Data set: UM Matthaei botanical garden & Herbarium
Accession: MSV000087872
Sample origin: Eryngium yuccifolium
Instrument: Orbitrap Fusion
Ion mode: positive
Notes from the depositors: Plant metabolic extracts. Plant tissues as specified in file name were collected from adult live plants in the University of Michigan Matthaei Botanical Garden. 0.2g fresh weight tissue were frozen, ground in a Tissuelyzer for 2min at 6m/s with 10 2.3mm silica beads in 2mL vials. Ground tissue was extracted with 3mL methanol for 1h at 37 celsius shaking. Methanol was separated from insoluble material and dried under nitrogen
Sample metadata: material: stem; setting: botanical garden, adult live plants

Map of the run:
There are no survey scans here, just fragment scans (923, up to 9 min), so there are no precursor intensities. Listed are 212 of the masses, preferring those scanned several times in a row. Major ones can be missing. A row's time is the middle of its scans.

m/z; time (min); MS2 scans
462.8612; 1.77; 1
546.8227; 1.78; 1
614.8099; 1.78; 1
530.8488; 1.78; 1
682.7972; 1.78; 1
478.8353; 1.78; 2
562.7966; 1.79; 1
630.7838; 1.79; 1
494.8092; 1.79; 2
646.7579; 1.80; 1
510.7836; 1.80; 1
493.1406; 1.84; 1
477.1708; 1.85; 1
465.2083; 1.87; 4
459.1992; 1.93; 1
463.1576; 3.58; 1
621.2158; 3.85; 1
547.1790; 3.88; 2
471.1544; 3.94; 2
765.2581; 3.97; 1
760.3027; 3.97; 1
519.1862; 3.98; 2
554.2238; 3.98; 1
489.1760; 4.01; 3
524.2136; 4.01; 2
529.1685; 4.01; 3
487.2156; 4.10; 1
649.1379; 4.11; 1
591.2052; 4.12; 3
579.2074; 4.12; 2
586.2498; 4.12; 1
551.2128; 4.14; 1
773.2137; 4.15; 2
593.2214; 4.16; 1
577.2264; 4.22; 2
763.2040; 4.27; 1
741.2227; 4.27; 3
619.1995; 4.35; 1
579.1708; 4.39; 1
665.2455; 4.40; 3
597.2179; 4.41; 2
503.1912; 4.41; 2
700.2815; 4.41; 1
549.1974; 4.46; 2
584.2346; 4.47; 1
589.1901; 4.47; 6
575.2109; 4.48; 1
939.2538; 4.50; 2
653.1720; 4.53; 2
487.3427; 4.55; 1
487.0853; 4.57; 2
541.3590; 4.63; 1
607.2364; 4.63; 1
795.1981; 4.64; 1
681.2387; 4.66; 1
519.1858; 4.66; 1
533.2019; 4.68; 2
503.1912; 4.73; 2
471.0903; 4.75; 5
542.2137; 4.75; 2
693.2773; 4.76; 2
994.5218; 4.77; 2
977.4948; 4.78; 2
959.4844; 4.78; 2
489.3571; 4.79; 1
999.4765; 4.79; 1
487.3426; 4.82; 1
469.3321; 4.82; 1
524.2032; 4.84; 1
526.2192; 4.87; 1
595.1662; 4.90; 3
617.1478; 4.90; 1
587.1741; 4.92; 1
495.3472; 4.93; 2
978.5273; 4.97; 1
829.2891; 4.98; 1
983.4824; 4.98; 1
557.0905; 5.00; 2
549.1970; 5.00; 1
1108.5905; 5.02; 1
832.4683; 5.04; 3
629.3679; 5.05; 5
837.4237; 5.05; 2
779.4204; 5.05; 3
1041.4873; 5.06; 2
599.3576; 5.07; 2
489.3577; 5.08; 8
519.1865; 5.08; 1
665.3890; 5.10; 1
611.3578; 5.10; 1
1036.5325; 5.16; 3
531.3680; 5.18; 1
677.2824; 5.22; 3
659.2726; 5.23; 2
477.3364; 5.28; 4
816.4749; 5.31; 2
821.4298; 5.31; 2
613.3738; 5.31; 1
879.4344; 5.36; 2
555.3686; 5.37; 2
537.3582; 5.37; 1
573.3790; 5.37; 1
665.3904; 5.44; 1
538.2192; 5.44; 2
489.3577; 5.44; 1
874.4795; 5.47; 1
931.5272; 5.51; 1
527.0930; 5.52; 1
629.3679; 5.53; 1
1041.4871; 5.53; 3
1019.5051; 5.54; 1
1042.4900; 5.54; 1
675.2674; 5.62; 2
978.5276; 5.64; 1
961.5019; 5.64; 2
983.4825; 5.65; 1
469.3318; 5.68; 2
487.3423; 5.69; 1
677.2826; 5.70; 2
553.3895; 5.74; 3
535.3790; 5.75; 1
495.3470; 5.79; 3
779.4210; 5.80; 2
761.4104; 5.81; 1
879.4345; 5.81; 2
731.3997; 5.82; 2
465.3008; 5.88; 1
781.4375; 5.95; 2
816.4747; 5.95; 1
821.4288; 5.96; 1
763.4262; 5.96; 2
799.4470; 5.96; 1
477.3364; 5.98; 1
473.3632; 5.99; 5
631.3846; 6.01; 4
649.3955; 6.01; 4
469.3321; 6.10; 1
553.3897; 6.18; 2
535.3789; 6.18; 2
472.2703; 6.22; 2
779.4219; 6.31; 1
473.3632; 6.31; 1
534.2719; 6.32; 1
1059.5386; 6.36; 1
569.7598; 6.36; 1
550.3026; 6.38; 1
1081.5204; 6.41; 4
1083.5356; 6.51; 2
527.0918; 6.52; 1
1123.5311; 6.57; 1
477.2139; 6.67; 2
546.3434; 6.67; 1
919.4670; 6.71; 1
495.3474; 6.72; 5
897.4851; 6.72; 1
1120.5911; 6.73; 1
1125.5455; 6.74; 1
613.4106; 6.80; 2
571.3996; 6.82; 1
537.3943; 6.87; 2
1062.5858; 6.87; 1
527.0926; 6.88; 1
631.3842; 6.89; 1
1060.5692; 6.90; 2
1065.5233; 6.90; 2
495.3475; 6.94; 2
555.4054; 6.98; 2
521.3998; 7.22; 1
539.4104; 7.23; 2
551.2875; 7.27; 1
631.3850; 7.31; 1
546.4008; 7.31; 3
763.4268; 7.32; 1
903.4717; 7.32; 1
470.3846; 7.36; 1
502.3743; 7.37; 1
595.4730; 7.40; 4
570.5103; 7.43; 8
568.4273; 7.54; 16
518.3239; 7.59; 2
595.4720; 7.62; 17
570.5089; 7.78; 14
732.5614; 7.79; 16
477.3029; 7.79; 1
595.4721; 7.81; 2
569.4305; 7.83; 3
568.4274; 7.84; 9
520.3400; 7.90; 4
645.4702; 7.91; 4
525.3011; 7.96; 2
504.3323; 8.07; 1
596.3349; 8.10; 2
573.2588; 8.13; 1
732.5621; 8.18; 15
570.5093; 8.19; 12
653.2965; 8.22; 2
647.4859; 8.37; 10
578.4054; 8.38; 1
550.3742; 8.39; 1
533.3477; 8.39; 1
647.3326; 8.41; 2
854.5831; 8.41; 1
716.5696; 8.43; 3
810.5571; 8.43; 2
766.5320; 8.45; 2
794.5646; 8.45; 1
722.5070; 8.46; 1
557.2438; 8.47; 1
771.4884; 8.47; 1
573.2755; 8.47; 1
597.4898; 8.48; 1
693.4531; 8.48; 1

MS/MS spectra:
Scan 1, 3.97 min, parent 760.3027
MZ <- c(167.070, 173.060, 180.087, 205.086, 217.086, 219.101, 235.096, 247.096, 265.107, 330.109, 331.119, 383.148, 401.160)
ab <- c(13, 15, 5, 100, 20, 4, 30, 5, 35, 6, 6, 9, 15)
Level 2: Eleutheroside E | C34H46O18 | [M+NH4]+ | COc1cc(C2OCC3C(c4cc(OC)c(OC5OC(CO)C(O)C(O)C5O)c(OC)c4)OCC23)cc(OC)c1OC1OC(CO)C(O)C(O)C1O No standard was run, so an isomer is possible.
Peaks:
- 167.070 = C9H11O3+
- 173.060 = C11H9O2+
- 180.087 = C6H14NO5+
- 205.086 = C12H13O3+
- 217.086 = C13H13O3+
- 219.101 = C13H15O3+
- 235.096 = C13H15O4+
- 247.096 = C14H15O4+
- 265.107 = C14H17O5+
- 383.148 = C22H23O6+
- 401.160 = C22H25O7+

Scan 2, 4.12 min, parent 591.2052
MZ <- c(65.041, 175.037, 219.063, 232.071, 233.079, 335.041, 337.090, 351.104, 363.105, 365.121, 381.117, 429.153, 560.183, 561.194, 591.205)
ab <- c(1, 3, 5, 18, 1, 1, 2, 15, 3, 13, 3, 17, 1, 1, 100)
[M+Na]+ of C27H36O13; a weak lead is Citrusin B, COc1cc(C(O)C(CO)Oc2c(OC)cc(C=CCO)cc2OC)ccc1OC1OC(CO)C(O)C(O)C1O or something close to it. Estimated probability 0.61.
Peaks:
- 175.037 = C8H8NaO3+
- 219.063 = C10H12NaO4+
- 232.071 = C11H13NaO4+•
- 233.079 = C11H14NaO4+
- 335.041 = C15H11O9+
- 337.090 = C14H18NaO8+
- 351.104 = C15H20NaO8+
- 363.105 = C16H20NaO8+
- 365.121 = C16H22NaO8+
- 429.153 = C21H26NaO8+
- 561.194 = C26H34NaO12+
- 591.205 = precursor

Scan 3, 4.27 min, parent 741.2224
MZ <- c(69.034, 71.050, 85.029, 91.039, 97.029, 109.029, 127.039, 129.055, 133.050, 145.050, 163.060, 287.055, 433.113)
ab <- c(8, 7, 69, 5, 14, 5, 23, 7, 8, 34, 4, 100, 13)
Formula C33H40O19, ion [M+H]+. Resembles Grosvenorine (C1(O)C(O)C(C)OC(Oc2c(-c3ccc(O)cc3)oc3cc(OC4OC(C)C(O)C(O)C4OC4OC(CO)C(O)C(O)C4O)cc(O)c3c2=O)C1O) but not peak for peak; possibly an isomer.
Peaks:
- 71.050 = C4H7O+
- 85.029 = C4H5O2+
- 127.039 = C6H7O3+
- 129.055 = C6H9O3+
- 145.050 = C6H9O4+
- 287.055 = C15H11O6+
- 433.113 = C21H21O10+

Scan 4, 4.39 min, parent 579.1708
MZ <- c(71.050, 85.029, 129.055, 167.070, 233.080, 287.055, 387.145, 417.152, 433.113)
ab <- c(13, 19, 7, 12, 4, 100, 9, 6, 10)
[M+H]+, C27H30O14, CC1OC(Oc2cc(O)c3c(=O)c(OC4OC(C)C(O)C(O)C4O)c(-c4ccc(O)cc4)oc3c2)C(O)C(O)C1O, Kaempferitrin [level 2] No standard was run, so an isomer is possible.
Peaks:
- 71.050 = C4H7O+
- 85.029 = C4H5O2+
- 129.055 = C6H9O3+
- 287.055 = C15H11O6+
- 433.113 = C21H21O10+

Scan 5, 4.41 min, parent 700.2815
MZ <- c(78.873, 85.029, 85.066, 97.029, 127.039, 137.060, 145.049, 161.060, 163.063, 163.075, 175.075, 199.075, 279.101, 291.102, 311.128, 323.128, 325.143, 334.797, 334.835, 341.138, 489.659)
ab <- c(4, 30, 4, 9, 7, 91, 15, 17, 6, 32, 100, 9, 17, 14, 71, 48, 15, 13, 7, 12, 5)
[M+NH4]+ of C32H42O16; a weak lead is COc1cc(C2Oc3c(OC)cc(C=CCOC4OC(CO)C(O)C(O)C4O)cc3C2CO)ccc1OC1OC(CO)C(O)C(O)C1O or something close to it. Estimated probability 0.52.
Peaks:
- 85.029 = C4H5O2+
- 85.066 = C5H9O+
- 97.029 = C5H5O2+
- 127.039 = C6H7O3+
- 137.060 = C8H9O2+
- 145.049 = C6H9O4+
- 161.060 = C10H9O2+
- 163.075 = C10H11O2+
- 175.075 = C11H11O2+
- 199.075 = C13H11O2+
- 279.101 = C18H15O3+
- 291.102 = C19H15O3+
- 311.128 = C19H19O4+
- 323.128 = C20H19O4+
- 325.143 = C20H21O4+
- 341.138 = C20H21O5+

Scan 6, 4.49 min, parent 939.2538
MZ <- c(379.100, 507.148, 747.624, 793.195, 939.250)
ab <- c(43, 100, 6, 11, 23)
[M+Na]+ of C43H48O22; a weak lead is COc1cc(C=CC(=O)OCC2OC(OC3C(O)C(C)OC(Oc4cc(O)c5c(=O)c(OC6OC(C)C(O)C(O)C6O)c(-c6ccc(O)cc6)oc5c4)C3O)C(O)C(O)C2O)ccc1O or something close to it. Estimated probability 0.52.
Structure candidates for C43H48O22 [M+Na]+, most likely first:
- COc1cc(C=CC(=O)OCC2OC(OC3C(O)C(C)OC(Oc4cc(O)c5c(=O)c(OC6OC(C)C(O)C(O)C6O)c(-c6ccc(O)cc6)oc5c4)C3O)C(O)C(O)C2O)ccc1O, p=0.13
- COc1cc(C=CC(=O)OCC2OC(OC3C(Oc4cc(O)c5c(=O)c(OC6OC(C)C(O)C(O)C6O)c(-c6ccc(O)cc6)oc5c4)OC(C)C(O)C3O)C(O)C(O)C2O)ccc1O (in silico), p=0.03
- not listed, p=0.84
Peaks:
- 379.100 = C16H20NaO9+
- 793.195 = C37H38NaO18+
- 939.250 = precursor

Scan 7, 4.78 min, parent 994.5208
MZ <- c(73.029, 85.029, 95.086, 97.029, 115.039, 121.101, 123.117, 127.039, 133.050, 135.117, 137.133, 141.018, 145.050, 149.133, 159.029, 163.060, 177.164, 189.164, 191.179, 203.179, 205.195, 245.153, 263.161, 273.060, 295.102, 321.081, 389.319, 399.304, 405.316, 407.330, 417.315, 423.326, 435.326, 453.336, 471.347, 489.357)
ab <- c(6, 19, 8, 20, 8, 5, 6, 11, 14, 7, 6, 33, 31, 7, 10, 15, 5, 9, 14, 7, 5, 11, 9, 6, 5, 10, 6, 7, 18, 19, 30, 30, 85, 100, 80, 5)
[M+NH4]+ of C47H76O21; a weak lead is Aesculioside Ia, CC1(C)CC2C3=CCC4C5(C)CCC(OC6OC(C(=O)O)C(O)C(OC7OC(CO)C(O)C7O)C6OC6OC(CO)C(O)C(O)C6O)C(C)(C)C5CCC4(C)C3(C)C(O)C(O)C2(CO)C(O)C1O or something close to it. Estimated probability 0.52.
Structure candidates for C47H76O21 [M+NH4]+, most likely first:
- Aesculioside Ia, CC1(C)CC2C3=CCC4C5(C)CCC(OC6OC(C(=O)O)C(O)C(OC7OC(CO)C(O)C7O)C6OC6OC(CO)C(O)C(O)C6O)C(C)(C)C5CCC4(C)C3(C)C(O)C(O)C2(CO)C(O)C1O, p=0.05
- CC1(C)CC2C3=CCC4C5(C)CCC(OC6OC(C(=O)O)C(O)C(OC7OCC(O)C(O)C7O)C6OC6OC(CO)C(O)C(O)C6O)C(C)(C)C5CCC4(C)C3(C)C(O)C(O)C2(CO)C(O)C1O, p=0.05
- not listed, p=0.90
Peaks:
- 73.029 = C3H5O2+
- 85.029 = C4H5O2+
- 95.086 = C7H11+
- 97.029 = C5H5O2+
- 115.039 = C5H7O3+
- 123.117 = C9H15+
- 127.039 = C6H7O3+
- 133.050 = C5H9O4+
- 137.133 = C10H17+
- 141.018 = C6H5O4+
- 145.050 = C6H9O4+
- 149.133 = C11H17+
- 159.029 = C6H7O5+
- 163.060 = C6H11O5+
- 177.164 = C13H21+
- 189.164 = C14H21+
- 191.179 = C14H23+
- 203.179 = C15H23+
- 205.195 = C15H25+
- 245.153 = C16H21O2+
- 273.060 = C11H13O8+
- 295.102 = C11H19O9+
- 321.081 = C12H17O10+
- 399.304 = C30H39+
- 405.316 = C29H41O+
- 407.330 = C29H43O+
- 417.315 = C30H41O+
- 423.326 = C29H43O2+
- 435.326 = C30H43O2+
- 453.336 = C30H45O3+
- 471.347 = C30H47O4+
- 489.357 = C30H49O5+

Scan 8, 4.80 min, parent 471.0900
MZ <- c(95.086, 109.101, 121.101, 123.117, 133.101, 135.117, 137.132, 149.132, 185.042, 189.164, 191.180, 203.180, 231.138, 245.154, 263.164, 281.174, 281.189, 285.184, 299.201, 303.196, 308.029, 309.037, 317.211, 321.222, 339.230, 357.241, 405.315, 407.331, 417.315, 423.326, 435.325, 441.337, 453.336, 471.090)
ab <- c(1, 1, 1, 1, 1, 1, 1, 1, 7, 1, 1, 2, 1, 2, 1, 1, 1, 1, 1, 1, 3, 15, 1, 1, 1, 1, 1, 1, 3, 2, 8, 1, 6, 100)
Kaempferol-3-O-glucoside, O=c1c(OC2OC(CO)C(O)C(O)C2O)c(-c2ccc(O)cc2)oc2cc(O)cc(O)c12 or a close isomer (C21H20O11, [M+Na]+). Estimated probability 0.91.
Structure candidates for C21H20O11 [M+Na]+, most likely first:
- Kaempferol-3-O-glucoside, O=c1c(OC2OC(CO)C(O)C(O)C2O)c(-c2ccc(O)cc2)oc2cc(O)cc(O)c12, p=0.21
- not listed, p=0.79
Peaks:
- 95.086 = C7H11+
- 109.101 = C8H13+
- 123.117 = C9H15+
- 133.101 = C10H13+
- 185.042 = C6H10NaO5+
- 308.029 = C15H9NaO6+•
- 309.037 = C15H10NaO6+
- 471.090 = precursor

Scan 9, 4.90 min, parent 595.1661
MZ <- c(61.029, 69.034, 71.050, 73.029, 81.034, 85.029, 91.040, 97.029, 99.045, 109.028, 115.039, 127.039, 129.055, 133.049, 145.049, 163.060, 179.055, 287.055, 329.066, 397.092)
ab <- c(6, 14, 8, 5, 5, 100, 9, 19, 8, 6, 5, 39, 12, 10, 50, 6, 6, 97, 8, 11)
Tentative: Kaempferol-3-O-glucosyl(1-2)rhamnoside (C27H30O15, [M+H]+), CC1OC(Oc2c(-c3ccc(O)cc3)oc3cc(O)cc(O)c3c2=O)C(OC2OC(CO)C(O)C(O)C2O)C(O)C1O, or a close isomer. Could also be Kaempferol-7-O-neohesperidoside (CC1OC(OC2C(Oc3c(-c4ccc(O)cc4)oc4cc(O)cc(O)c4c3=O)OC(CO)C(O)C2O)C(O)C(O)C1O).
Peaks:
- 61.029 = C2H5O2+
- 69.034 = C4H5O+
- 71.050 = C4H7O+
- 73.029 = C3H5O2+
- 81.034 = C5H5O+
- 85.029 = C4H5O2+
- 97.029 = C5H5O2+
- 99.045 = C5H7O2+
- 127.039 = C6H7O3+
- 129.055 = C6H9O3+
- 145.049 = C6H9O4+
- 163.060 = C6H11O5+
- 287.055 = C15H11O6+
- 329.066 = C17H13O7+
- 397.092 = C21H17O8+

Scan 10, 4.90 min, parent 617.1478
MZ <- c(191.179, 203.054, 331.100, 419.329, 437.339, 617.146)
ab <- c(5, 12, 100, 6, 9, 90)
Comes out with scan 9, and the two masses fit one molecule, C27H30O15, as [M+H]+ there and [M+Na]+ here. Going by this scan only: Likely kaempferol-3-O-rutinoside, CC1OC(OCC2OC(Oc3c(-c4ccc(O)cc4)oc4cc(O)cc(O)c4c3=O)C(O)C(O)C2O)C(O)C(O)C1O or a close isomer (C27H30O15, [M+Na]+). Estimated probability 0.77.
Structure candidates for C27H30O15 [M+Na]+, most likely first:
- kaempferol-3-O-rutinoside, CC1OC(OCC2OC(Oc3c(-c4ccc(O)cc4)oc4cc(O)cc(O)c4c3=O)C(O)C(O)C2O)C(O)C(O)C1O, p=0.21
- Datiscetin-3-O-rutinoside, CC1OC(OCC2OC(Oc3c(-c4ccccc4O)oc4cc(O)cc(O)c4c3=O)C(O)C(O)C2O)C(O)C(O)C1O, p=0.06
- not listed, p=0.73
Peaks:
- 191.179 = C14H23+
- 203.054 = C6H12NaO6+
- 331.100 = C12H20NaO9+
- 617.146 = precursor

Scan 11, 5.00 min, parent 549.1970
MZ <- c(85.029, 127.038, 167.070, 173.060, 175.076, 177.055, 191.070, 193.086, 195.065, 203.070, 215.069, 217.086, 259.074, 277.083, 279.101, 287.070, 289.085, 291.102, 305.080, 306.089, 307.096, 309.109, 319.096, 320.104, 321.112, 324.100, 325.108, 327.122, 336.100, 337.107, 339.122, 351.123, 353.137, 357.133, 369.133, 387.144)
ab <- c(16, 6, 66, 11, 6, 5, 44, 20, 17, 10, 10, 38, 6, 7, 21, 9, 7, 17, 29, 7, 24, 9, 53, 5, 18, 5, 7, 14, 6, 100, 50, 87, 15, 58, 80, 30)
[M+H]+ of C27H32O12; a weak lead is COc1cc(C2Oc3c(OC)cc(C=CC=O)cc3C2COC2OC(CO)C(O)C(O)C2O)cc(OC)c1O or something close to it. Estimated probability 0.51.
Structure candidates for C27H32O12 [M+H]+, most likely first:
- COc1cc(C2Oc3c(OC)cc(C=CC=O)cc3C2COC2OC(CO)C(O)C(O)C2O)cc(OC)c1O, p=0.29
- not listed, p=0.71
Peaks:
- 85.029 = C4H5O2+
- 127.038 = C6H7O3+
- 167.070 = C9H11O3+
- 173.060 = C11H9O2+
- 175.076 = C11H11O2+
- 177.055 = C10H9O3+
- 191.070 = C11H11O3+
- 193.086 = C11H13O3+
- 195.065 = C10H11O4+
- 203.070 = C12H11O3+
- 215.069 = C13H11O3+
- 217.086 = C13H13O3+
- 259.074 = C18H11O2+
- 279.101 = C18H15O3+
- 287.070 = C19H11O3+
- 289.085 = C19H13O3+
- 291.102 = C19H15O3+
- 307.096 = C19H15O4+
- 321.112 = C20H17O4+
- 325.108 = C19H17O5+
- 327.122 = C19H19O5+
- 337.107 = C20H17O5+
- 339.122 = C20H19O5+
- 351.123 = C21H19O5+
- 353.137 = C21H21O5+
- 357.133 = C20H21O6+
- 369.133 = C21H21O6+
- 387.144 = C21H23O7+

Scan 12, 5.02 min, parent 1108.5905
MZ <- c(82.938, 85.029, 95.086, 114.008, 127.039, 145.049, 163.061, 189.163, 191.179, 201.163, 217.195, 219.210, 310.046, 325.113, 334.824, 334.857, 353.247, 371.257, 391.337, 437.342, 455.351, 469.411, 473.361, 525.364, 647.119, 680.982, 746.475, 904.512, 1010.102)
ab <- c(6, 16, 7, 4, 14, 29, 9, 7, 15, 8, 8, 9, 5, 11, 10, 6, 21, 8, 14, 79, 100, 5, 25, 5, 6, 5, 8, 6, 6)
[M+NH4]+ of C53H86O23; a weak lead is CC1(C)CCC2(C(=O)OC3OC(CO)C(O)C(O)C3O)CCC3(C)C(=CCC4C5(C)CCC(OC6OCC(O)C(OC7OC(CO)C(O)C(O)C7O)C6OC6OC(CO)C(O)C(O)C6O)C(C)(CO)C5CCC43C)C2C1 or something close to it. Estimated probability 0.52.
Peaks:
- 85.029 = C4H5O2+
- 95.086 = C7H11+
- 127.039 = C6H7O3+
- 145.049 = C6H9O4+
- 163.061 = C6H11O5+
- 189.163 = C14H21+
- 191.179 = C14H23+
- 201.163 = C15H21+
- 217.195 = C16H25+
- 219.210 = C16H27+
- 325.113 = C12H21O10+
- 353.247 = C24H33O2+
- 371.257 = C24H35O3+
- 391.337 = C29H43+
- 437.342 = C30H45O2+
- 455.351 = C30H47O3+
- 473.361 = C30H49O4+
- 904.512 = C41H78NO20+

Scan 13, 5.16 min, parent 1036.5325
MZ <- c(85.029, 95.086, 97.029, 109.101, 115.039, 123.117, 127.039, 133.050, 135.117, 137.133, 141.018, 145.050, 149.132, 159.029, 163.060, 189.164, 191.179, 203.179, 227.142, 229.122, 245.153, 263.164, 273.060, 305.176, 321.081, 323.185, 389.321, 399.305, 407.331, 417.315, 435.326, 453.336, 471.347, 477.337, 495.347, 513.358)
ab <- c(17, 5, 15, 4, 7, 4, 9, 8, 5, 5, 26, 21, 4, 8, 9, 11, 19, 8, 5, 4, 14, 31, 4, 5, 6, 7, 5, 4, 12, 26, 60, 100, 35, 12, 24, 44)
[M+NH4]+ of C49H78O22; a weak lead is CC(=O)OC1C(O)C2(CO)C(CC1(C)C)C1=CCC3C4(C)CCC(OC5OC(C(=O)O)C(O)C(OC6OCC(O)C(O)C6O)C5OC5OC(CO)C(O)C(O)C5O)C(C)(C)C4CCC3(C)C1(C)C(O)C2O or something close to it. Estimated probability 0.52.
Structure candidates for C49H78O22 [M+NH4]+, most likely first:
- CC(=O)OC1C(O)C2(CO)C(CC1(C)C)C1=CCC3C4(C)CCC(OC5OC(C(=O)O)C(O)C(OC6OCC(O)C(O)C6O)C5OC5OC(CO)C(O)C(O)C5O)C(C)(C)C4CCC3(C)C1(C)C(O)C2O, p=0.26
- not listed, p=0.74
Peaks:
- 85.029 = C4H5O2+
- 95.086 = C7H11+
- 97.029 = C5H5O2+
- 109.101 = C8H13+
- 115.039 = C5H7O3+
- 123.117 = C9H15+
- 127.039 = C6H7O3+
- 133.050 = C5H9O4+
- 137.133 = C10H17+
- 141.018 = C6H5O4+
- 145.050 = C6H9O4+
- 149.132 = C11H17+
- 159.029 = C6H7O5+
- 163.060 = C6H11O5+
- 189.164 = C14H21+
- 191.179 = C14H23+
- 203.179 = C15H23+
- 227.142 = C16H19O+
- 229.122 = C15H17O2+
- 245.153 = C16H21O2+
- 263.164 = C16H23O3+
- 273.060 = C11H13O8+
- 305.176 = C18H25O4+
- 321.081 = C12H17O10+
- 323.185 = C18H27O5+
- 389.321 = C29H41+
- 399.305 = C30H39+
- 407.331 = C29H43O+
- 417.315 = C30H41O+
- 435.326 = C30H43O2+
- 453.336 = C30H45O3+
- 471.347 = C30H47O4+
- 477.337 = C32H45O3+
- 495.347 = C32H47O4+
- 513.358 = C32H49O5+

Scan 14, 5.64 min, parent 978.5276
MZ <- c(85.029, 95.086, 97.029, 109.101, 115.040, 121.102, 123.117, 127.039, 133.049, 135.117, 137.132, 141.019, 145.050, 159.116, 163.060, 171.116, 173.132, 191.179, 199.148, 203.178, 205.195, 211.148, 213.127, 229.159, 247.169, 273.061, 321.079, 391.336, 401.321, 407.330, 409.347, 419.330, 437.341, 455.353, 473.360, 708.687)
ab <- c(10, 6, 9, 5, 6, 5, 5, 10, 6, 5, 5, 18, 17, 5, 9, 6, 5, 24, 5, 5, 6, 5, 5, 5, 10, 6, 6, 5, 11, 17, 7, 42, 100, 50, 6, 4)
[M+NH4]+ of C47H76O20; a weak lead is CC1(C)CC(O)C2(CO)C(C1)C1=CCC3C4(C)CCC(OC5OC(C(=O)O)C(O)C(OC6OCC(O)C(O)C6O)C5OC5OC(CO)C(O)C(O)C5O)C(C)(C)C4CCC3(C)C1(C)C(O)C2O or something close to it. Estimated probability 0.52.
Peaks:
- 85.029 = C4H5O2+
- 95.086 = C7H11+
- 97.029 = C5H5O2+
- 109.101 = C8H13+
- 115.040 = C5H7O3+
- 123.117 = C9H15+
- 127.039 = C6H7O3+
- 133.049 = C5H9O4+
- 137.132 = C10H17+
- 141.019 = C6H5O4+
- 145.050 = C6H9O4+
- 159.116 = C12H15+
- 163.060 = C6H11O5+
- 171.116 = C13H15+
- 173.132 = C13H17+
- 191.179 = C14H23+
- 199.148 = C15H19+
- 205.195 = C15H25+
- 211.148 = C16H19+
- 213.127 = C15H17O+
- 229.159 = C16H21O+
- 247.169 = C16H23O2+
- 273.061 = C11H13O8+
- 391.336 = C29H43+
- 401.321 = C30H41+
- 407.330 = C29H43O+
- 409.347 = C29H45O+
- 419.330 = C30H43O+
- 437.341 = C30H45O2+
- 455.353 = C30H47O3+

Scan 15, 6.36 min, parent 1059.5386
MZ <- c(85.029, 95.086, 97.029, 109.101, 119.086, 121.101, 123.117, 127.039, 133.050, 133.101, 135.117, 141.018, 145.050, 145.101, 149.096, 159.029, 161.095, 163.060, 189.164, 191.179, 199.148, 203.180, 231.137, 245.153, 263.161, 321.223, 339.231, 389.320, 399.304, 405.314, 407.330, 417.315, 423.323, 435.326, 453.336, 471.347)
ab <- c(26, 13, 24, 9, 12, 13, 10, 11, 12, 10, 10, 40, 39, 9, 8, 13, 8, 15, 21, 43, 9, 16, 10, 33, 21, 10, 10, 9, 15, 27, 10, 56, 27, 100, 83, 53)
[M+H]+ of C52H82O22; a weak lead is CC=C(C)C(=O)OC1C(O)C(C)(C)CC2C3=CCC4C5(C)CCC(OC6OC(C(=O)O)C(O)C(OC7OCC(O)C(O)C7O)C6OC6OC(CO)C(O)C(O)C6O)C(C)(C)C5CCC4(C)C3(C)C(O)C(O)C21CO or something close to it. Estimated probability 0.52.
Peaks:
- 85.029 = C4H5O2+
- 95.086 = C7H11+
- 97.029 = C5H5O2+
- 109.101 = C8H13+
- 119.086 = C9H11+
- 123.117 = C9H15+
- 127.039 = C6H7O3+
- 133.050 = C5H9O4+
- 133.101 = C10H13+
- 141.018 = C6H5O4+
- 145.050 = C6H9O4+
- 145.101 = C11H13+
- 149.096 = C10H13O+
- 159.029 = C6H7O5+
- 161.095 = C11H13O+
- 163.060 = C6H11O5+
- 189.164 = C14H21+
- 191.179 = C14H23+
- 199.148 = C15H19+
- 203.180 = C15H23+
- 231.137 = C15H19O2+
- 245.153 = C16H21O2+
- 321.223 = C23H29O+
- 339.231 = C23H31O2+
- 389.320 = C29H41+
- 399.304 = C30H39+
- 405.314 = C29H41O+
- 407.330 = C29H43O+
- 417.315 = C30H41O+
- 435.326 = C30H43O2+
- 453.336 = C30H45O3+
- 471.347 = C30H47O4+

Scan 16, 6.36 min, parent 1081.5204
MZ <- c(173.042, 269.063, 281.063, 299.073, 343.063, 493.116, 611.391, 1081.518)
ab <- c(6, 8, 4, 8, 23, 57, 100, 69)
Comes out with scan 15, and the two masses fit one molecule, C52H82O22, as [M+H]+ there and [M+Na]+ here. From this scan alone: [M+Na]+ of C52H82O22; a weak lead is Eryngioside 94A, CC=C(C)C(=O)OC1C(O)C2(CO)C(CC1(C)C)C1=CCC3C4(C)CCC(OC5OC(C(=O)O)C(O)C(OC6OCC(O)C(O)C6O)C5OC5OC(CO)C(O)C(O)C5O)C(C)(C)C4CCC3(C)C1(C)C(O)C2O or something close to it. Estimated probability 0.51.
Peaks:
- 173.042 = C5H10NaO5+
- 269.063 = C10H14NaO7+
- 281.063 = C11H14NaO7+
- 299.073 = C11H16NaO8+
- 343.063 = C12H16NaO10+
- 493.116 = C17H26NaO15+
- 611.391 = C35H56NaO7+
- 1081.518 = precursor

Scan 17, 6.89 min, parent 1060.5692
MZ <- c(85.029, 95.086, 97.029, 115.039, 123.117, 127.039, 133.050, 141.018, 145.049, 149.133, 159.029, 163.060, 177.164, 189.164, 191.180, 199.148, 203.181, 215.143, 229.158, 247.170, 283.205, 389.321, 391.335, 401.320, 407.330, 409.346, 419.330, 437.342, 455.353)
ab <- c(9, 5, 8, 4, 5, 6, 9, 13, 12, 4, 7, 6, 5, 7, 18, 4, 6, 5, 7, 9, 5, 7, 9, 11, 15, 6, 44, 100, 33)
[M+NH4]+ of C52H82O21; a weak lead is CC=C(C)C(=O)OC1CC(C)(C)CC2C3=CCC4C5(C)CCC(OC6OC(C(=O)O)C(O)C(OC7OCC(O)C(O)C7O)C6OC6OC(CO)C(O)C(O)C6O)C(C)(C)C5CCC4(C)C3(C)C(O)C(O)C12CO or something close to it. Estimated probability 0.52.
Peaks:
- 85.029 = C4H5O2+
- 95.086 = C7H11+
- 97.029 = C5H5O2+
- 115.039 = C5H7O3+
- 123.117 = C9H15+
- 127.039 = C6H7O3+
- 133.050 = C5H9O4+
- 141.018 = C6H5O4+
- 145.049 = C6H9O4+
- 149.133 = C11H17+
- 159.029 = C6H7O5+
- 163.060 = C6H11O5+
- 177.164 = C13H21+
- 189.164 = C14H21+
- 191.180 = C14H23+
- 199.148 = C15H19+
- 203.181 = C15H23+
- 215.143 = C15H19O+
- 229.158 = C16H21O+
- 247.170 = C16H23O2+
- 283.205 = C20H27O+
- 389.321 = C29H41+
- 391.335 = C29H43+
- 401.320 = C30H41+
- 407.330 = C29H43O+
- 409.346 = C29H45O+
- 419.330 = C30H43O+
- 437.342 = C30H45O2+
- 455.353 = C30H47O3+

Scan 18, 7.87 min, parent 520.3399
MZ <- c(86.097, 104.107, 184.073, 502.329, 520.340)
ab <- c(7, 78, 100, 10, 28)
LPC 18:2, C26H50NO7P, [M+H]+; lysophosphatidylcholine by its class-specific fragments.
Peaks:
- 86.097 = C5H12N+
- 104.107 = C5H14NO+
- 184.073 = C5H15NO4P+
- 502.329 = C26H49NO6P+
- 520.340 = precursor

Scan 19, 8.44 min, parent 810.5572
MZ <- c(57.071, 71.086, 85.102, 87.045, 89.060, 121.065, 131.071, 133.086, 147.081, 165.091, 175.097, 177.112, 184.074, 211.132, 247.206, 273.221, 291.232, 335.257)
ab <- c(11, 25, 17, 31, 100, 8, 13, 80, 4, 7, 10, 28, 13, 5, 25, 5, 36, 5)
[M+NH4]+ of C41H76O14; a weak lead is CCCCCCCCCc1ccc(OCCOCCOCCOCCOCCOCCOCCOCCOCCOCCOCCOCCOCCO)cc1 or something close to it. Estimated probability 0.52.
Structure candidates for C41H76O14 [M+NH4]+, most likely first:
- CCCCCCCCCc1ccc(OCCOCCOCCOCCOCCOCCOCCOCCOCCOCCOCCOCCOCCO)cc1, p=0.23
- CCCCCCC(C)(C)c1ccc(OCCOCCOCCOCCOCCOCCOCCOCCOCCOCCOCCOCCOCCO)cc1, p=0.05
- CCC(C)CCC(CC)c1ccc(OCCOCCOCCOCCOCCOCCOCCOCCOCCOCCOCCOCCOCCO)cc1, p=0.05
- CCCCCC(C)(CC)c1ccc(OCCOCCOCCOCCOCCOCCOCCOCCOCCOCCOCCOCCOCCO)cc1, p=0.03
- not listed, p=0.64
Peaks:
- 57.071 = C4H9+
- 71.086 = C5H11+
- 85.102 = C6H13+
- 87.045 = C4H7O2+
- 89.060 = C4H9O2+
- 121.065 = C8H9O+
- 131.071 = C6H11O3+
- 133.086 = C6H13O3+
- 147.081 = C10H11O+
- 165.091 = C10H13O2+
- 175.097 = C8H15O4+
- 177.112 = C8H17O4+
- 211.132 = C12H19O3+
- 247.206 = C17H27O+
- 273.221 = C19H29O+
- 291.232 = C19H31O2+
- 335.257 = C21H35O3+

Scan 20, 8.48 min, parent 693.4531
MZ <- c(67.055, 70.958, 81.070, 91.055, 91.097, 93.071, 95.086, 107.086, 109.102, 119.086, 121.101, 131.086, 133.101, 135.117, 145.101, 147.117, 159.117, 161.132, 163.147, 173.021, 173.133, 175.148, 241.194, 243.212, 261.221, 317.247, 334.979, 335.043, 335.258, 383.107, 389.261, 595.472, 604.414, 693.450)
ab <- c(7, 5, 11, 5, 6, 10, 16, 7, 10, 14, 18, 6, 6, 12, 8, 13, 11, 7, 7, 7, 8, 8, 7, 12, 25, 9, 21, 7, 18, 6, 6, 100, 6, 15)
Tentatively the lipid PA 36:6 (C39H65O8P, [M+H]+). This scan alone may not settle the call. Estimated probability 0.64.
Peaks:
- 67.055 = C5H7+
- 81.070 = C6H9+
- 91.055 = C7H7+
- 93.071 = C7H9+
- 95.086 = C7H11+
- 107.086 = C8H11+
- 109.102 = C8H13+
- 119.086 = C9H11+
- 131.086 = C10H11+
- 133.101 = C10H13+
- 145.101 = C11H13+
- 147.117 = C11H15+
- 159.117 = C12H15+
- 161.132 = C12H17+
- 173.021 = C3H10O6P+
- 173.133 = C13H17+
- 175.148 = C13H19+
- 241.194 = C18H25+
- 243.212 = C18H27+
- 261.221 = C18H29O+
- 317.247 = C21H33O2+
- 335.258 = C21H35O3+
- 595.472 = C39H63O4+
- 693.450 = precursor

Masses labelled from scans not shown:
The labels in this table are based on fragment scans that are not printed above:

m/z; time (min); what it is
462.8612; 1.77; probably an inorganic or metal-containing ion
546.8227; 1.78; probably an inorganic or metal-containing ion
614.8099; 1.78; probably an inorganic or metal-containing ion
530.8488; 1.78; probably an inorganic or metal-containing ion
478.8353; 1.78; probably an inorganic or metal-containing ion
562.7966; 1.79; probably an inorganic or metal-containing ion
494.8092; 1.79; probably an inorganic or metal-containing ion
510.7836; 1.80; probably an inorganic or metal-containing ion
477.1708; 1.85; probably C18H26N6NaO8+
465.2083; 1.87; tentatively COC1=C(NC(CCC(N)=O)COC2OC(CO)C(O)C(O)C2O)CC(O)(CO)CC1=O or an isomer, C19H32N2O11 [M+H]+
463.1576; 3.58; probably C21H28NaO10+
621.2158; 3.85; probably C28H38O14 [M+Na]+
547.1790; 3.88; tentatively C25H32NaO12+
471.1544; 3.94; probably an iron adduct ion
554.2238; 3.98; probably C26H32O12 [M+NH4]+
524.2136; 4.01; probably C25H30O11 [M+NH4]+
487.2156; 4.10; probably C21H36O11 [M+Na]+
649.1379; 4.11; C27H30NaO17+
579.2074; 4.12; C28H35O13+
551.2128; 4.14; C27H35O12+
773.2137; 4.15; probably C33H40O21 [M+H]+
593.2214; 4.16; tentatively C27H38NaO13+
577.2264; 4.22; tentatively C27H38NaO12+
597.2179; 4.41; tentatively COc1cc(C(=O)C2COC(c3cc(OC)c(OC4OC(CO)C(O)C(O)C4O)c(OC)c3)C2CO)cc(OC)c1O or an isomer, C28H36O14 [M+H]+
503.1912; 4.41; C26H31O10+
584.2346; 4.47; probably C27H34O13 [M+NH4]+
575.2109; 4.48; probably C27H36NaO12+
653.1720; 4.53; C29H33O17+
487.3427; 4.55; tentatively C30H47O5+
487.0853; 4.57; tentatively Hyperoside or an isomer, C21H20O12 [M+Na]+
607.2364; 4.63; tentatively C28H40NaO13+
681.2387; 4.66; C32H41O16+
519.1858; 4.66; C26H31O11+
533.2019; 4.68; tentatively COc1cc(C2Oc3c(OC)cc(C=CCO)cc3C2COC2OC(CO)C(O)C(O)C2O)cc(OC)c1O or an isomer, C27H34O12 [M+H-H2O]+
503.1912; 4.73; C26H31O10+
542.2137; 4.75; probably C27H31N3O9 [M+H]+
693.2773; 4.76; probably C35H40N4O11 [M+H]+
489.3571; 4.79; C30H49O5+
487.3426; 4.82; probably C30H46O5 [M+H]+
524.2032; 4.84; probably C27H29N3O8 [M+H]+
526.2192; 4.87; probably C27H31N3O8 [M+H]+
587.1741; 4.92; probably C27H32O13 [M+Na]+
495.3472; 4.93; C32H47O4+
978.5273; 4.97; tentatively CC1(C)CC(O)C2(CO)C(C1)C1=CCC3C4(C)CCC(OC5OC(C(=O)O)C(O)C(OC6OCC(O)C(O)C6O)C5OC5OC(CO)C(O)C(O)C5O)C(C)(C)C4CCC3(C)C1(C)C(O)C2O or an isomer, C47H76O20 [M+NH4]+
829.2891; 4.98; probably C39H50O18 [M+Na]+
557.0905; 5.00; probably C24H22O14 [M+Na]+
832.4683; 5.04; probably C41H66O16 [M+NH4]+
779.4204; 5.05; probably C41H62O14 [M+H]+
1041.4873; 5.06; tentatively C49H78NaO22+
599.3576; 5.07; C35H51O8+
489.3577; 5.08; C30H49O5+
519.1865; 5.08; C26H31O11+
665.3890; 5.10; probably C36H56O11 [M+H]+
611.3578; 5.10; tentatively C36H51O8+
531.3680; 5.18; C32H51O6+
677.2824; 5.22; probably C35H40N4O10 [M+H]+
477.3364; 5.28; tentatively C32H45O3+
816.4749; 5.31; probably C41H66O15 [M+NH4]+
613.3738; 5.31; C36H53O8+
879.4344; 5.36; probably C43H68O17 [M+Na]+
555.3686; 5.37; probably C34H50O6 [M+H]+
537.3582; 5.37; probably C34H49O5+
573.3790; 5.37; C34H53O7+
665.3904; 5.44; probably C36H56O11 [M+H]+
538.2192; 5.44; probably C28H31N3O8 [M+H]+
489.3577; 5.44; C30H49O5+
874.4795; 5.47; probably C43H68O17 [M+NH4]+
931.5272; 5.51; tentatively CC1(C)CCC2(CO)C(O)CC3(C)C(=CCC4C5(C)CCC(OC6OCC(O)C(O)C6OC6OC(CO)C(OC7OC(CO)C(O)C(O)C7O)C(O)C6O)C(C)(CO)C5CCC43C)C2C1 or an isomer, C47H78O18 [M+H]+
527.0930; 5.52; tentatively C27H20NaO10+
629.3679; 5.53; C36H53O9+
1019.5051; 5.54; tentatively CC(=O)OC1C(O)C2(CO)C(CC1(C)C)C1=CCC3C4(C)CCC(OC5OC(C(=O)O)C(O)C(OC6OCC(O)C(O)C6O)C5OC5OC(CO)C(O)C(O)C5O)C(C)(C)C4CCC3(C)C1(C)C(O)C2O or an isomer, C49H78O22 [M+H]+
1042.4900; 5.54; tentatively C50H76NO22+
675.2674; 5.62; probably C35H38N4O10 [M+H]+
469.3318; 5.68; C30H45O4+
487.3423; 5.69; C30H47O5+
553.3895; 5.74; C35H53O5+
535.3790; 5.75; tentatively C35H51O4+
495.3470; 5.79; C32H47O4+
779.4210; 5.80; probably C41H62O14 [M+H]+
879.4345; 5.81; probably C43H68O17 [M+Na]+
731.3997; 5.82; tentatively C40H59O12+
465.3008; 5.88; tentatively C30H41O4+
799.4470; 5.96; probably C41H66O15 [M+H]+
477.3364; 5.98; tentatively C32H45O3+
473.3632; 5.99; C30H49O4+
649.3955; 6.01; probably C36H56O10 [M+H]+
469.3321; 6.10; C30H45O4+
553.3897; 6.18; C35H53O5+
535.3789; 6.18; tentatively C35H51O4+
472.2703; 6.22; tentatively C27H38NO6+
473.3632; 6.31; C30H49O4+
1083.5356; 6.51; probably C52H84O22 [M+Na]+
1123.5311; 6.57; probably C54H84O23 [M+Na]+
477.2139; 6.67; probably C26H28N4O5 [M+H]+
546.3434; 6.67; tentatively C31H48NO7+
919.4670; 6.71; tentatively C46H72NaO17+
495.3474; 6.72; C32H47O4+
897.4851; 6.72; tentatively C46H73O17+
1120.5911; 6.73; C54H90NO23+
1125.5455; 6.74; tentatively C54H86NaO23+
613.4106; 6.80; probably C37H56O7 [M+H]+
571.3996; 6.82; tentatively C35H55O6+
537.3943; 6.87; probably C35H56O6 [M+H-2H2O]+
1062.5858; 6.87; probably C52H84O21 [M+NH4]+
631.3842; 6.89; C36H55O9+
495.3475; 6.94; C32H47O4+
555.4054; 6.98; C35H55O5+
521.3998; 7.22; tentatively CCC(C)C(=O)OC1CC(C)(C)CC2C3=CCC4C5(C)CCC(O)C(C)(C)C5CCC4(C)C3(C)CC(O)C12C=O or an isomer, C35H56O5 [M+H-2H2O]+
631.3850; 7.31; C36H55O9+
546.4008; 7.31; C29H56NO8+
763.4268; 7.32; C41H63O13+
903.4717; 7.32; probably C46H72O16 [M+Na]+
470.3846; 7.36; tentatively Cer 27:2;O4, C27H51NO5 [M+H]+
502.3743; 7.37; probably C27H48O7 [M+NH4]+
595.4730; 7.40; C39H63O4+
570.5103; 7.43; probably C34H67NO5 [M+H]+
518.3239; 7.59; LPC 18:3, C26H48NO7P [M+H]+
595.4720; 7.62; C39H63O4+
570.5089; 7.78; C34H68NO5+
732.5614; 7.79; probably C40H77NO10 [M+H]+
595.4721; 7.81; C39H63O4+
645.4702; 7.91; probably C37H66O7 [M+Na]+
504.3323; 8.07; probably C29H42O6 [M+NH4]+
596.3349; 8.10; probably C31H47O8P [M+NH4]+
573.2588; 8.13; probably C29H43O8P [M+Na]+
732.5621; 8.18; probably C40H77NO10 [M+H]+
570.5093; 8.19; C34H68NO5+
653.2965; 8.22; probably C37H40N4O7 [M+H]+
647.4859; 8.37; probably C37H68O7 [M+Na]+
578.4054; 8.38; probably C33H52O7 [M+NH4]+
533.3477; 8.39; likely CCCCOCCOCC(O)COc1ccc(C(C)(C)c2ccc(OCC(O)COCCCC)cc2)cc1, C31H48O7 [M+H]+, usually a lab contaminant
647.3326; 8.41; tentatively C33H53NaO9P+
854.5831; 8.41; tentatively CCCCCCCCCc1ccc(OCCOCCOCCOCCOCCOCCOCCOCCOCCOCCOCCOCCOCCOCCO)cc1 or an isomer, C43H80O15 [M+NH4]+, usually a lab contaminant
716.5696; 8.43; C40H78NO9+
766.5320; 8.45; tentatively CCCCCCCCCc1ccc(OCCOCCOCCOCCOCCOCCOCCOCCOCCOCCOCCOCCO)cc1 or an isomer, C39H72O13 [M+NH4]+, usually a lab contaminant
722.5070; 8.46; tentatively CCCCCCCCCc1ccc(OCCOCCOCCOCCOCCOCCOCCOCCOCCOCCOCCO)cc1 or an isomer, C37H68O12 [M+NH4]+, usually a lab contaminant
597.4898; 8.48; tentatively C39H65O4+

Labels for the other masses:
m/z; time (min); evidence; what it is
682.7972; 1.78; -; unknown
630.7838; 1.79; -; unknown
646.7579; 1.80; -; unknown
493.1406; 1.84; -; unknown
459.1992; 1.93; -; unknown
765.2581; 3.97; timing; probably [M+Na]+ of the molecule that gives 760.3027 (putatively Eleutheroside E or an isomer)
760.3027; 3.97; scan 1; putatively Eleutheroside E or an isomer, C34H46O18 [M+NH4]+
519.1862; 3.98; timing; probably [M+H-H2O]+ of the molecule that gives 554.2238 (C26H32O12)
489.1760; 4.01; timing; probably [M+H-H2O]+ of the molecule that gives 524.2136 (C25H30O11)
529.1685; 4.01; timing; probably [M+Na]+ of the molecule that gives 524.2136 (C25H30O11)
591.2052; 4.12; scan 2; tentatively Citrusin B or an isomer, C27H36O13 [M+Na]+
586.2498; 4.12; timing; probably [M+NH4]+ of the molecule that gives 591.2052 (tentatively Citrusin B or an isomer)
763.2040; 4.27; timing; probably [M+Na]+ of the molecule that gives 741.2227 (tentatively Grosvenorine or an isomer)
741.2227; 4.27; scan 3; tentatively Grosvenorine or an isomer, C33H40O19 [M+H]+
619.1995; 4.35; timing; probably [M+Na]+ of the molecule that gives 597.2179 (C28H36O14)
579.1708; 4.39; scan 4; putatively Kaempferitrin or an isomer, C27H30O14 [M+H]+
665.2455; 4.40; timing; probably [M+H-H2O]+ of the molecule that gives 700.2815 (C32H42O16)
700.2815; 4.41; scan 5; tentatively COc1cc(C2Oc3c(OC)cc(C=CCOC4OC(CO)C(O)C(O)C4O)cc3C2CO)ccc1OC1OC(CO)C(O)C(O)C1O or an isomer, C32H42O16 [M+NH4]+
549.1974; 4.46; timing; probably [M+H-H2O]+ of the molecule that gives 584.2346 (C27H34O13)
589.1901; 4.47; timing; probably [M+Na]+ of the molecule that gives 584.2346 (C27H34O13)
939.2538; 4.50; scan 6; tentatively COc1cc(C=CC(=O)OCC2OC(OC3C(O)C(C)OC(Oc4cc(O)c5c(=O)c(OC6OC(C)C(O)C(O)C6O)c(-c6ccc(O)cc6)oc5c4)C3O)C(O)C(O)C2O)ccc1O or an isomer, C43H48O22 [M+Na]+
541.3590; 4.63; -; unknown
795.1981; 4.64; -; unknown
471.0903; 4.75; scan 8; Kaempferol-3-O-glucoside or an isomer, C21H20O11 [M+Na]+
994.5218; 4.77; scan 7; tentatively Aesculioside Ia or an isomer, C47H76O21 [M+NH4]+
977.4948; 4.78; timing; probably [M+H]+ of the molecule that gives 994.5218 (tentatively Aesculioside Ia or an isomer)
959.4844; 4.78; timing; probably [M+H-H2O]+ of the molecule that gives 994.5218 (tentatively Aesculioside Ia or an isomer)
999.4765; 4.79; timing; probably [M+Na]+ of the molecule that gives 994.5218 (tentatively Aesculioside Ia or an isomer)
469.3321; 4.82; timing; probably [M+H-H2O]+ of the molecule that gives 487.3426 (C30H46O5)
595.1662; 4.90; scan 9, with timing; tentatively Kaempferol-3-O-glucosyl(1-2)rhamnoside or an isomer, C27H30O15 [M+H]+, though it may just be [M+H]+ of the molecule that gives 617.1478 (likely kaempferol-3-O-rutinoside or an isomer)
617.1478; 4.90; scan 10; likely kaempferol-3-O-rutinoside or an isomer, C27H30O15 [M+Na]+
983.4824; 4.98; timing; probably [M+Na]+ of the molecule that gives 978.5273 (C47H76O20)
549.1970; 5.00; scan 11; tentatively COc1cc(C2Oc3c(OC)cc(C=CC=O)cc3C2COC2OC(CO)C(O)C(O)C2O)cc(OC)c1O or an isomer, C27H32O12 [M+H]+
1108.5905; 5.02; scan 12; tentatively CC1(C)CCC2(C(=O)OC3OC(CO)C(O)C(O)C3O)CCC3(C)C(=CCC4C5(C)CCC(OC6OCC(O)C(OC7OC(CO)C(O)C(O)C7O)C6OC6OC(CO)C(O)C(O)C6O)C(C)(CO)C5CCC43C)C2C1 or an isomer, C53H86O23 [M+NH4]+
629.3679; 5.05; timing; probably [M+H-2H2O]+ of the molecule that gives 665.3890 (C36H56O11)
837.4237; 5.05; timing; probably [M+Na]+ of the molecule that gives 832.4683 (C41H66O16)
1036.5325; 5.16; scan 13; tentatively CC(=O)OC1C(O)C2(CO)C(CC1(C)C)C1=CCC3C4(C)CCC(OC5OC(C(=O)O)C(O)C(OC6OCC(O)C(O)C6O)C5OC5OC(CO)C(O)C(O)C5O)C(C)(C)C4CCC3(C)C1(C)C(O)C2O or an isomer, C49H78O22 [M+NH4]+
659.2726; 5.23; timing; probably [M+H-H2O]+ of the molecule that gives 677.2824 (C35H40N4O10)
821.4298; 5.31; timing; probably [M+Na]+ of the molecule that gives 816.4749 (C41H66O15)
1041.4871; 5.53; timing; probably [M+Na]+ of the molecule that gives 1019.5051 (C49H78O22)
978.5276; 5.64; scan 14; tentatively CC1(C)CC(O)C2(CO)C(C1)C1=CCC3C4(C)CCC(OC5OC(C(=O)O)C(O)C(OC6OCC(O)C(O)C6O)C5OC5OC(CO)C(O)C(O)C5O)C(C)(C)C4CCC3(C)C1(C)C(O)C2O or an isomer, C47H76O20 [M+NH4]+
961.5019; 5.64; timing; probably [M+H]+ of the molecule that gives 978.5276 (C47H76O20)
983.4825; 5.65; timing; probably [M+Na]+ of the molecule that gives 978.5276 (C47H76O20)
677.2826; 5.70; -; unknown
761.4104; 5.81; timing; probably [M+H-H2O]+ of the molecule that gives 779.4210 (C41H62O14)
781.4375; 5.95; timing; probably [M+H-H2O]+ of the molecule that gives 799.4470 (C41H66O15)
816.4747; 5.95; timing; probably [M+NH4]+ of the molecule that gives 799.4470 (C41H66O15)
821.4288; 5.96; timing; probably [M+Na]+ of the molecule that gives 799.4470 (C41H66O15)
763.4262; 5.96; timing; probably [M+H-2H2O]+ of the molecule that gives 799.4470 (C41H66O15)
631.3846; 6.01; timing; probably [M+H-H2O]+ of the molecule that gives 649.3955 (C36H56O10)
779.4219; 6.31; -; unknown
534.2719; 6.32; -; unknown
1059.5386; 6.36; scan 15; tentatively CC=C(C)C(=O)OC1C(O)C(C)(C)CC2C3=CCC4C5(C)CCC(OC6OC(C(=O)O)C(O)C(OC7OCC(O)C(O)C7O)C6OC6OC(CO)C(O)C(O)C6O)C(C)(C)C5CCC4(C)C3(C)C(O)C(O)C21CO or an isomer, C52H82O22 [M+H]+
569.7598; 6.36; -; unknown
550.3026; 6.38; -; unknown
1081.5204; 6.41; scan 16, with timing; tentatively Eryngioside 94A or an isomer, C52H82O22 [M+Na]+, though it may just be [M+Na]+ of the molecule that gives 1059.5386 (C52H82O22)
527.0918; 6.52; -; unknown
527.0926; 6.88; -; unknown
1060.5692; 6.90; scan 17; tentatively CC=C(C)C(=O)OC1CC(C)(C)CC2C3=CCC4C5(C)CCC(OC6OC(C(=O)O)C(O)C(OC7OCC(O)C(O)C7O)C6OC6OC(CO)C(O)C(O)C6O)C(C)(C)C5CCC4(C)C3(C)C(O)C(O)C12CO or an isomer, C52H82O21 [M+NH4]+
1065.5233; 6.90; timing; probably [M+Na]+ of the molecule that gives 1060.5692 (C52H82O21)
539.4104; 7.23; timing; probably [M+H-H2O]+ of the molecule that gives 521.3998 (C35H56O5)
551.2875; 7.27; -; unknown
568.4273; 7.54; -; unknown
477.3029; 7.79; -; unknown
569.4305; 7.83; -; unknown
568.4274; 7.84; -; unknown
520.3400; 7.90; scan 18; LPC 18:2, C26H50NO7P [M+H]+
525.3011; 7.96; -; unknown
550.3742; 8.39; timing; probably [M+NH4]+ of the molecule that gives 533.3477 (C31H48O7), usually a lab contaminant
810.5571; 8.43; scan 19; tentatively CCCCCCCCCc1ccc(OCCOCCOCCOCCOCCOCCOCCOCCOCCOCCOCCOCCOCCO)cc1 or an isomer, C41H76O14 [M+NH4]+, usually a lab contaminant
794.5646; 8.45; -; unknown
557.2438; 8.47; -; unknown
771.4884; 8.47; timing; probably [M+Na]+ of the molecule that gives 766.5320 (C39H72O13), usually a lab contaminant
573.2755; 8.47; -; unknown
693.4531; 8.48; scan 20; tentatively PA 36:6, C39H65O8P [M+H]+

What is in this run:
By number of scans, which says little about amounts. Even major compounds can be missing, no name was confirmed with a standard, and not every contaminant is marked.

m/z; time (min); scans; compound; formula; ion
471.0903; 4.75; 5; Kaempferol-3-O-glucoside or an isomer; C21H20O11; [M+Na]+
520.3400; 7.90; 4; LPC 18:2; C26H50NO7P; [M+H]+
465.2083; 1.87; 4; tentatively COC1=C(NC(CCC(N)=O)COC2OC(CO)C(O)C(O)C2O)CC(O)(CO)CC1=O or an isomer; C19H32N2O11; [M+H]+
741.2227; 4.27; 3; tentatively Grosvenorine or an isomer; C33H40O19; [M+H]+
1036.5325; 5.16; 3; tentatively CC(=O)OC1C(O)C2(CO)C(CC1(C)C)C1=CCC3C4(C)CCC(OC5OC(C(=O)O)C(O)C(OC6OCC(O)C(O)C6O)C5OC5OC(CO)C(O)C(O)C5O)C(C)(C)C4CCC3(C)C1(C)C(O)C2O or an isomer; C49H78O22; [M+NH4]+
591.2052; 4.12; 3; tentatively Citrusin B or an isomer; C27H36O13; [M+Na]+
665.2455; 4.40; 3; tentatively COc1cc(C2Oc3c(OC)cc(C=CCOC4OC(CO)C(O)C(O)C4O)cc3C2CO)ccc1OC1OC(CO)C(O)C(O)C1O or an isomer; C32H42O16; probably [M+H-H2O]+
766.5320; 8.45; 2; tentatively CCCCCCCCCc1ccc(OCCOCCOCCOCCOCCOCCOCCOCCOCCOCCOCCOCCO)cc1 or an isomer, usually a lab contaminant; C39H72O13; [M+NH4]+
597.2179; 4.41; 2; tentatively COc1cc(C(=O)C2COC(c3cc(OC)c(OC4OC(CO)C(O)C(O)C4O)c(OC)c3)C2CO)cc(OC)c1O or an isomer; C28H36O14; [M+H]+
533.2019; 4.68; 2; tentatively COc1cc(C2Oc3c(OC)cc(C=CCO)cc3C2COC2OC(CO)C(O)C(O)C2O)cc(OC)c1O or an isomer; C27H34O12; [M+H-H2O]+
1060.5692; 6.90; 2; tentatively CC=C(C)C(=O)OC1CC(C)(C)CC2C3=CCC4C5(C)CCC(OC6OC(C(=O)O)C(O)C(OC7OCC(O)C(O)C7O)C6OC6OC(CO)C(O)C(O)C6O)C(C)(C)C5CCC4(C)C3(C)C(O)C(O)C12CO or an isomer; C52H82O21; [M+NH4]+
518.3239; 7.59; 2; LPC 18:3; C26H48NO7P; [M+H]+
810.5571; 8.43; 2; tentatively CCCCCCCCCc1ccc(OCCOCCOCCOCCOCCOCCOCCOCCOCCOCCOCCOCCOCCO)cc1 or an isomer, usually a lab contaminant; C41H76O14; [M+NH4]+
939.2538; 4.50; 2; tentatively COc1cc(C=CC(=O)OCC2OC(OC3C(O)C(C)OC(Oc4cc(O)c5c(=O)c(OC6OC(C)C(O)C(O)C6O)c(-c6ccc(O)cc6)oc5c4)C3O)C(O)C(O)C2O)ccc1O or an isomer; C43H48O22; [M+Na]+
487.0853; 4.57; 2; tentatively Hyperoside or an isomer; C21H20O12; [M+Na]+
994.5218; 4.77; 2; tentatively Aesculioside Ia or an isomer; C47H76O21; [M+NH4]+
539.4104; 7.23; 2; tentatively CCC(C)C(=O)OC1CC(C)(C)CC2C3=CCC4C5(C)CCC(O)C(C)(C)C5CCC4(C)C3(C)CC(O)C12C=O or an isomer; C35H56O5; probably [M+H-H2O]+
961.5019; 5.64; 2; tentatively CC1(C)CC(O)C2(CO)C(C1)C1=CCC3C4(C)CCC(OC5OC(C(=O)O)C(O)C(OC6OCC(O)C(O)C6O)C5OC5OC(CO)C(O)C(O)C5O)C(C)(C)C4CCC3(C)C1(C)C(O)C2O or an isomer; C47H76O20; probably [M+H]+
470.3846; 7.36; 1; tentatively Cer 27:2;O4; C27H51NO5; [M+H]+
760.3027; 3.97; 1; putatively Eleutheroside E or an isomer; C34H46O18; [M+NH4]+
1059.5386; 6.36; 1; tentatively CC=C(C)C(=O)OC1C(O)C(C)(C)CC2C3=CCC4C5(C)CCC(OC6OC(C(=O)O)C(O)C(OC7OCC(O)C(O)C7O)C6OC6OC(CO)C(O)C(O)C6O)C(C)(C)C5CCC4(C)C3(C)C(O)C(O)C21CO or an isomer; C52H82O22; [M+H]+
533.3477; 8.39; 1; likely CCCCOCCOCC(O)COc1ccc(C(C)(C)c2ccc(OCC(O)COCCCC)cc2)cc1, usually a lab contaminant; C31H48O7; [M+H]+
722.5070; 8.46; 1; tentatively CCCCCCCCCc1ccc(OCCOCCOCCOCCOCCOCCOCCOCCOCCOCCOCCO)cc1 or an isomer, usually a lab contaminant; C37H68O12; [M+NH4]+
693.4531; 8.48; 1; tentatively PA 36:6; C39H65O8P; [M+H]+
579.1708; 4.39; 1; putatively Kaempferitrin or an isomer; C27H30O14; [M+H]+
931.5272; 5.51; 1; tentatively CC1(C)CCC2(CO)C(O)CC3(C)C(=CCC4C5(C)CCC(OC6OCC(O)C(O)C6OC6OC(CO)C(OC7OC(CO)C(O)C(O)C7O)C(O)C6O)C(C)(CO)C5CCC43C)C2C1 or an isomer; C47H78O18; [M+H]+
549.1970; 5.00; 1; tentatively COc1cc(C2Oc3c(OC)cc(C=CC=O)cc3C2COC2OC(CO)C(O)C(O)C2O)cc(OC)c1O or an isomer; C27H32O12; [M+H]+
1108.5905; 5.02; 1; tentatively CC1(C)CCC2(C(=O)OC3OC(CO)C(O)C(O)C3O)CCC3(C)C(=CCC4C5(C)CCC(OC6OCC(O)C(OC7OC(CO)C(O)C(O)C7O)C6OC6OC(CO)C(O)C(O)C6O)C(C)(CO)C5CCC43C)C2C1 or an isomer; C53H86O23; [M+NH4]+
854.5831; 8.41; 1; tentatively CCCCCCCCCc1ccc(OCCOCCOCCOCCOCCOCCOCCOCCOCCOCCOCCOCCOCCOCCO)cc1 or an isomer, usually a lab contaminant; C43H80O15; [M+NH4]+
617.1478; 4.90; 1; likely kaempferol-3-O-rutinoside or an isomer; C27H30O15; [M+Na]+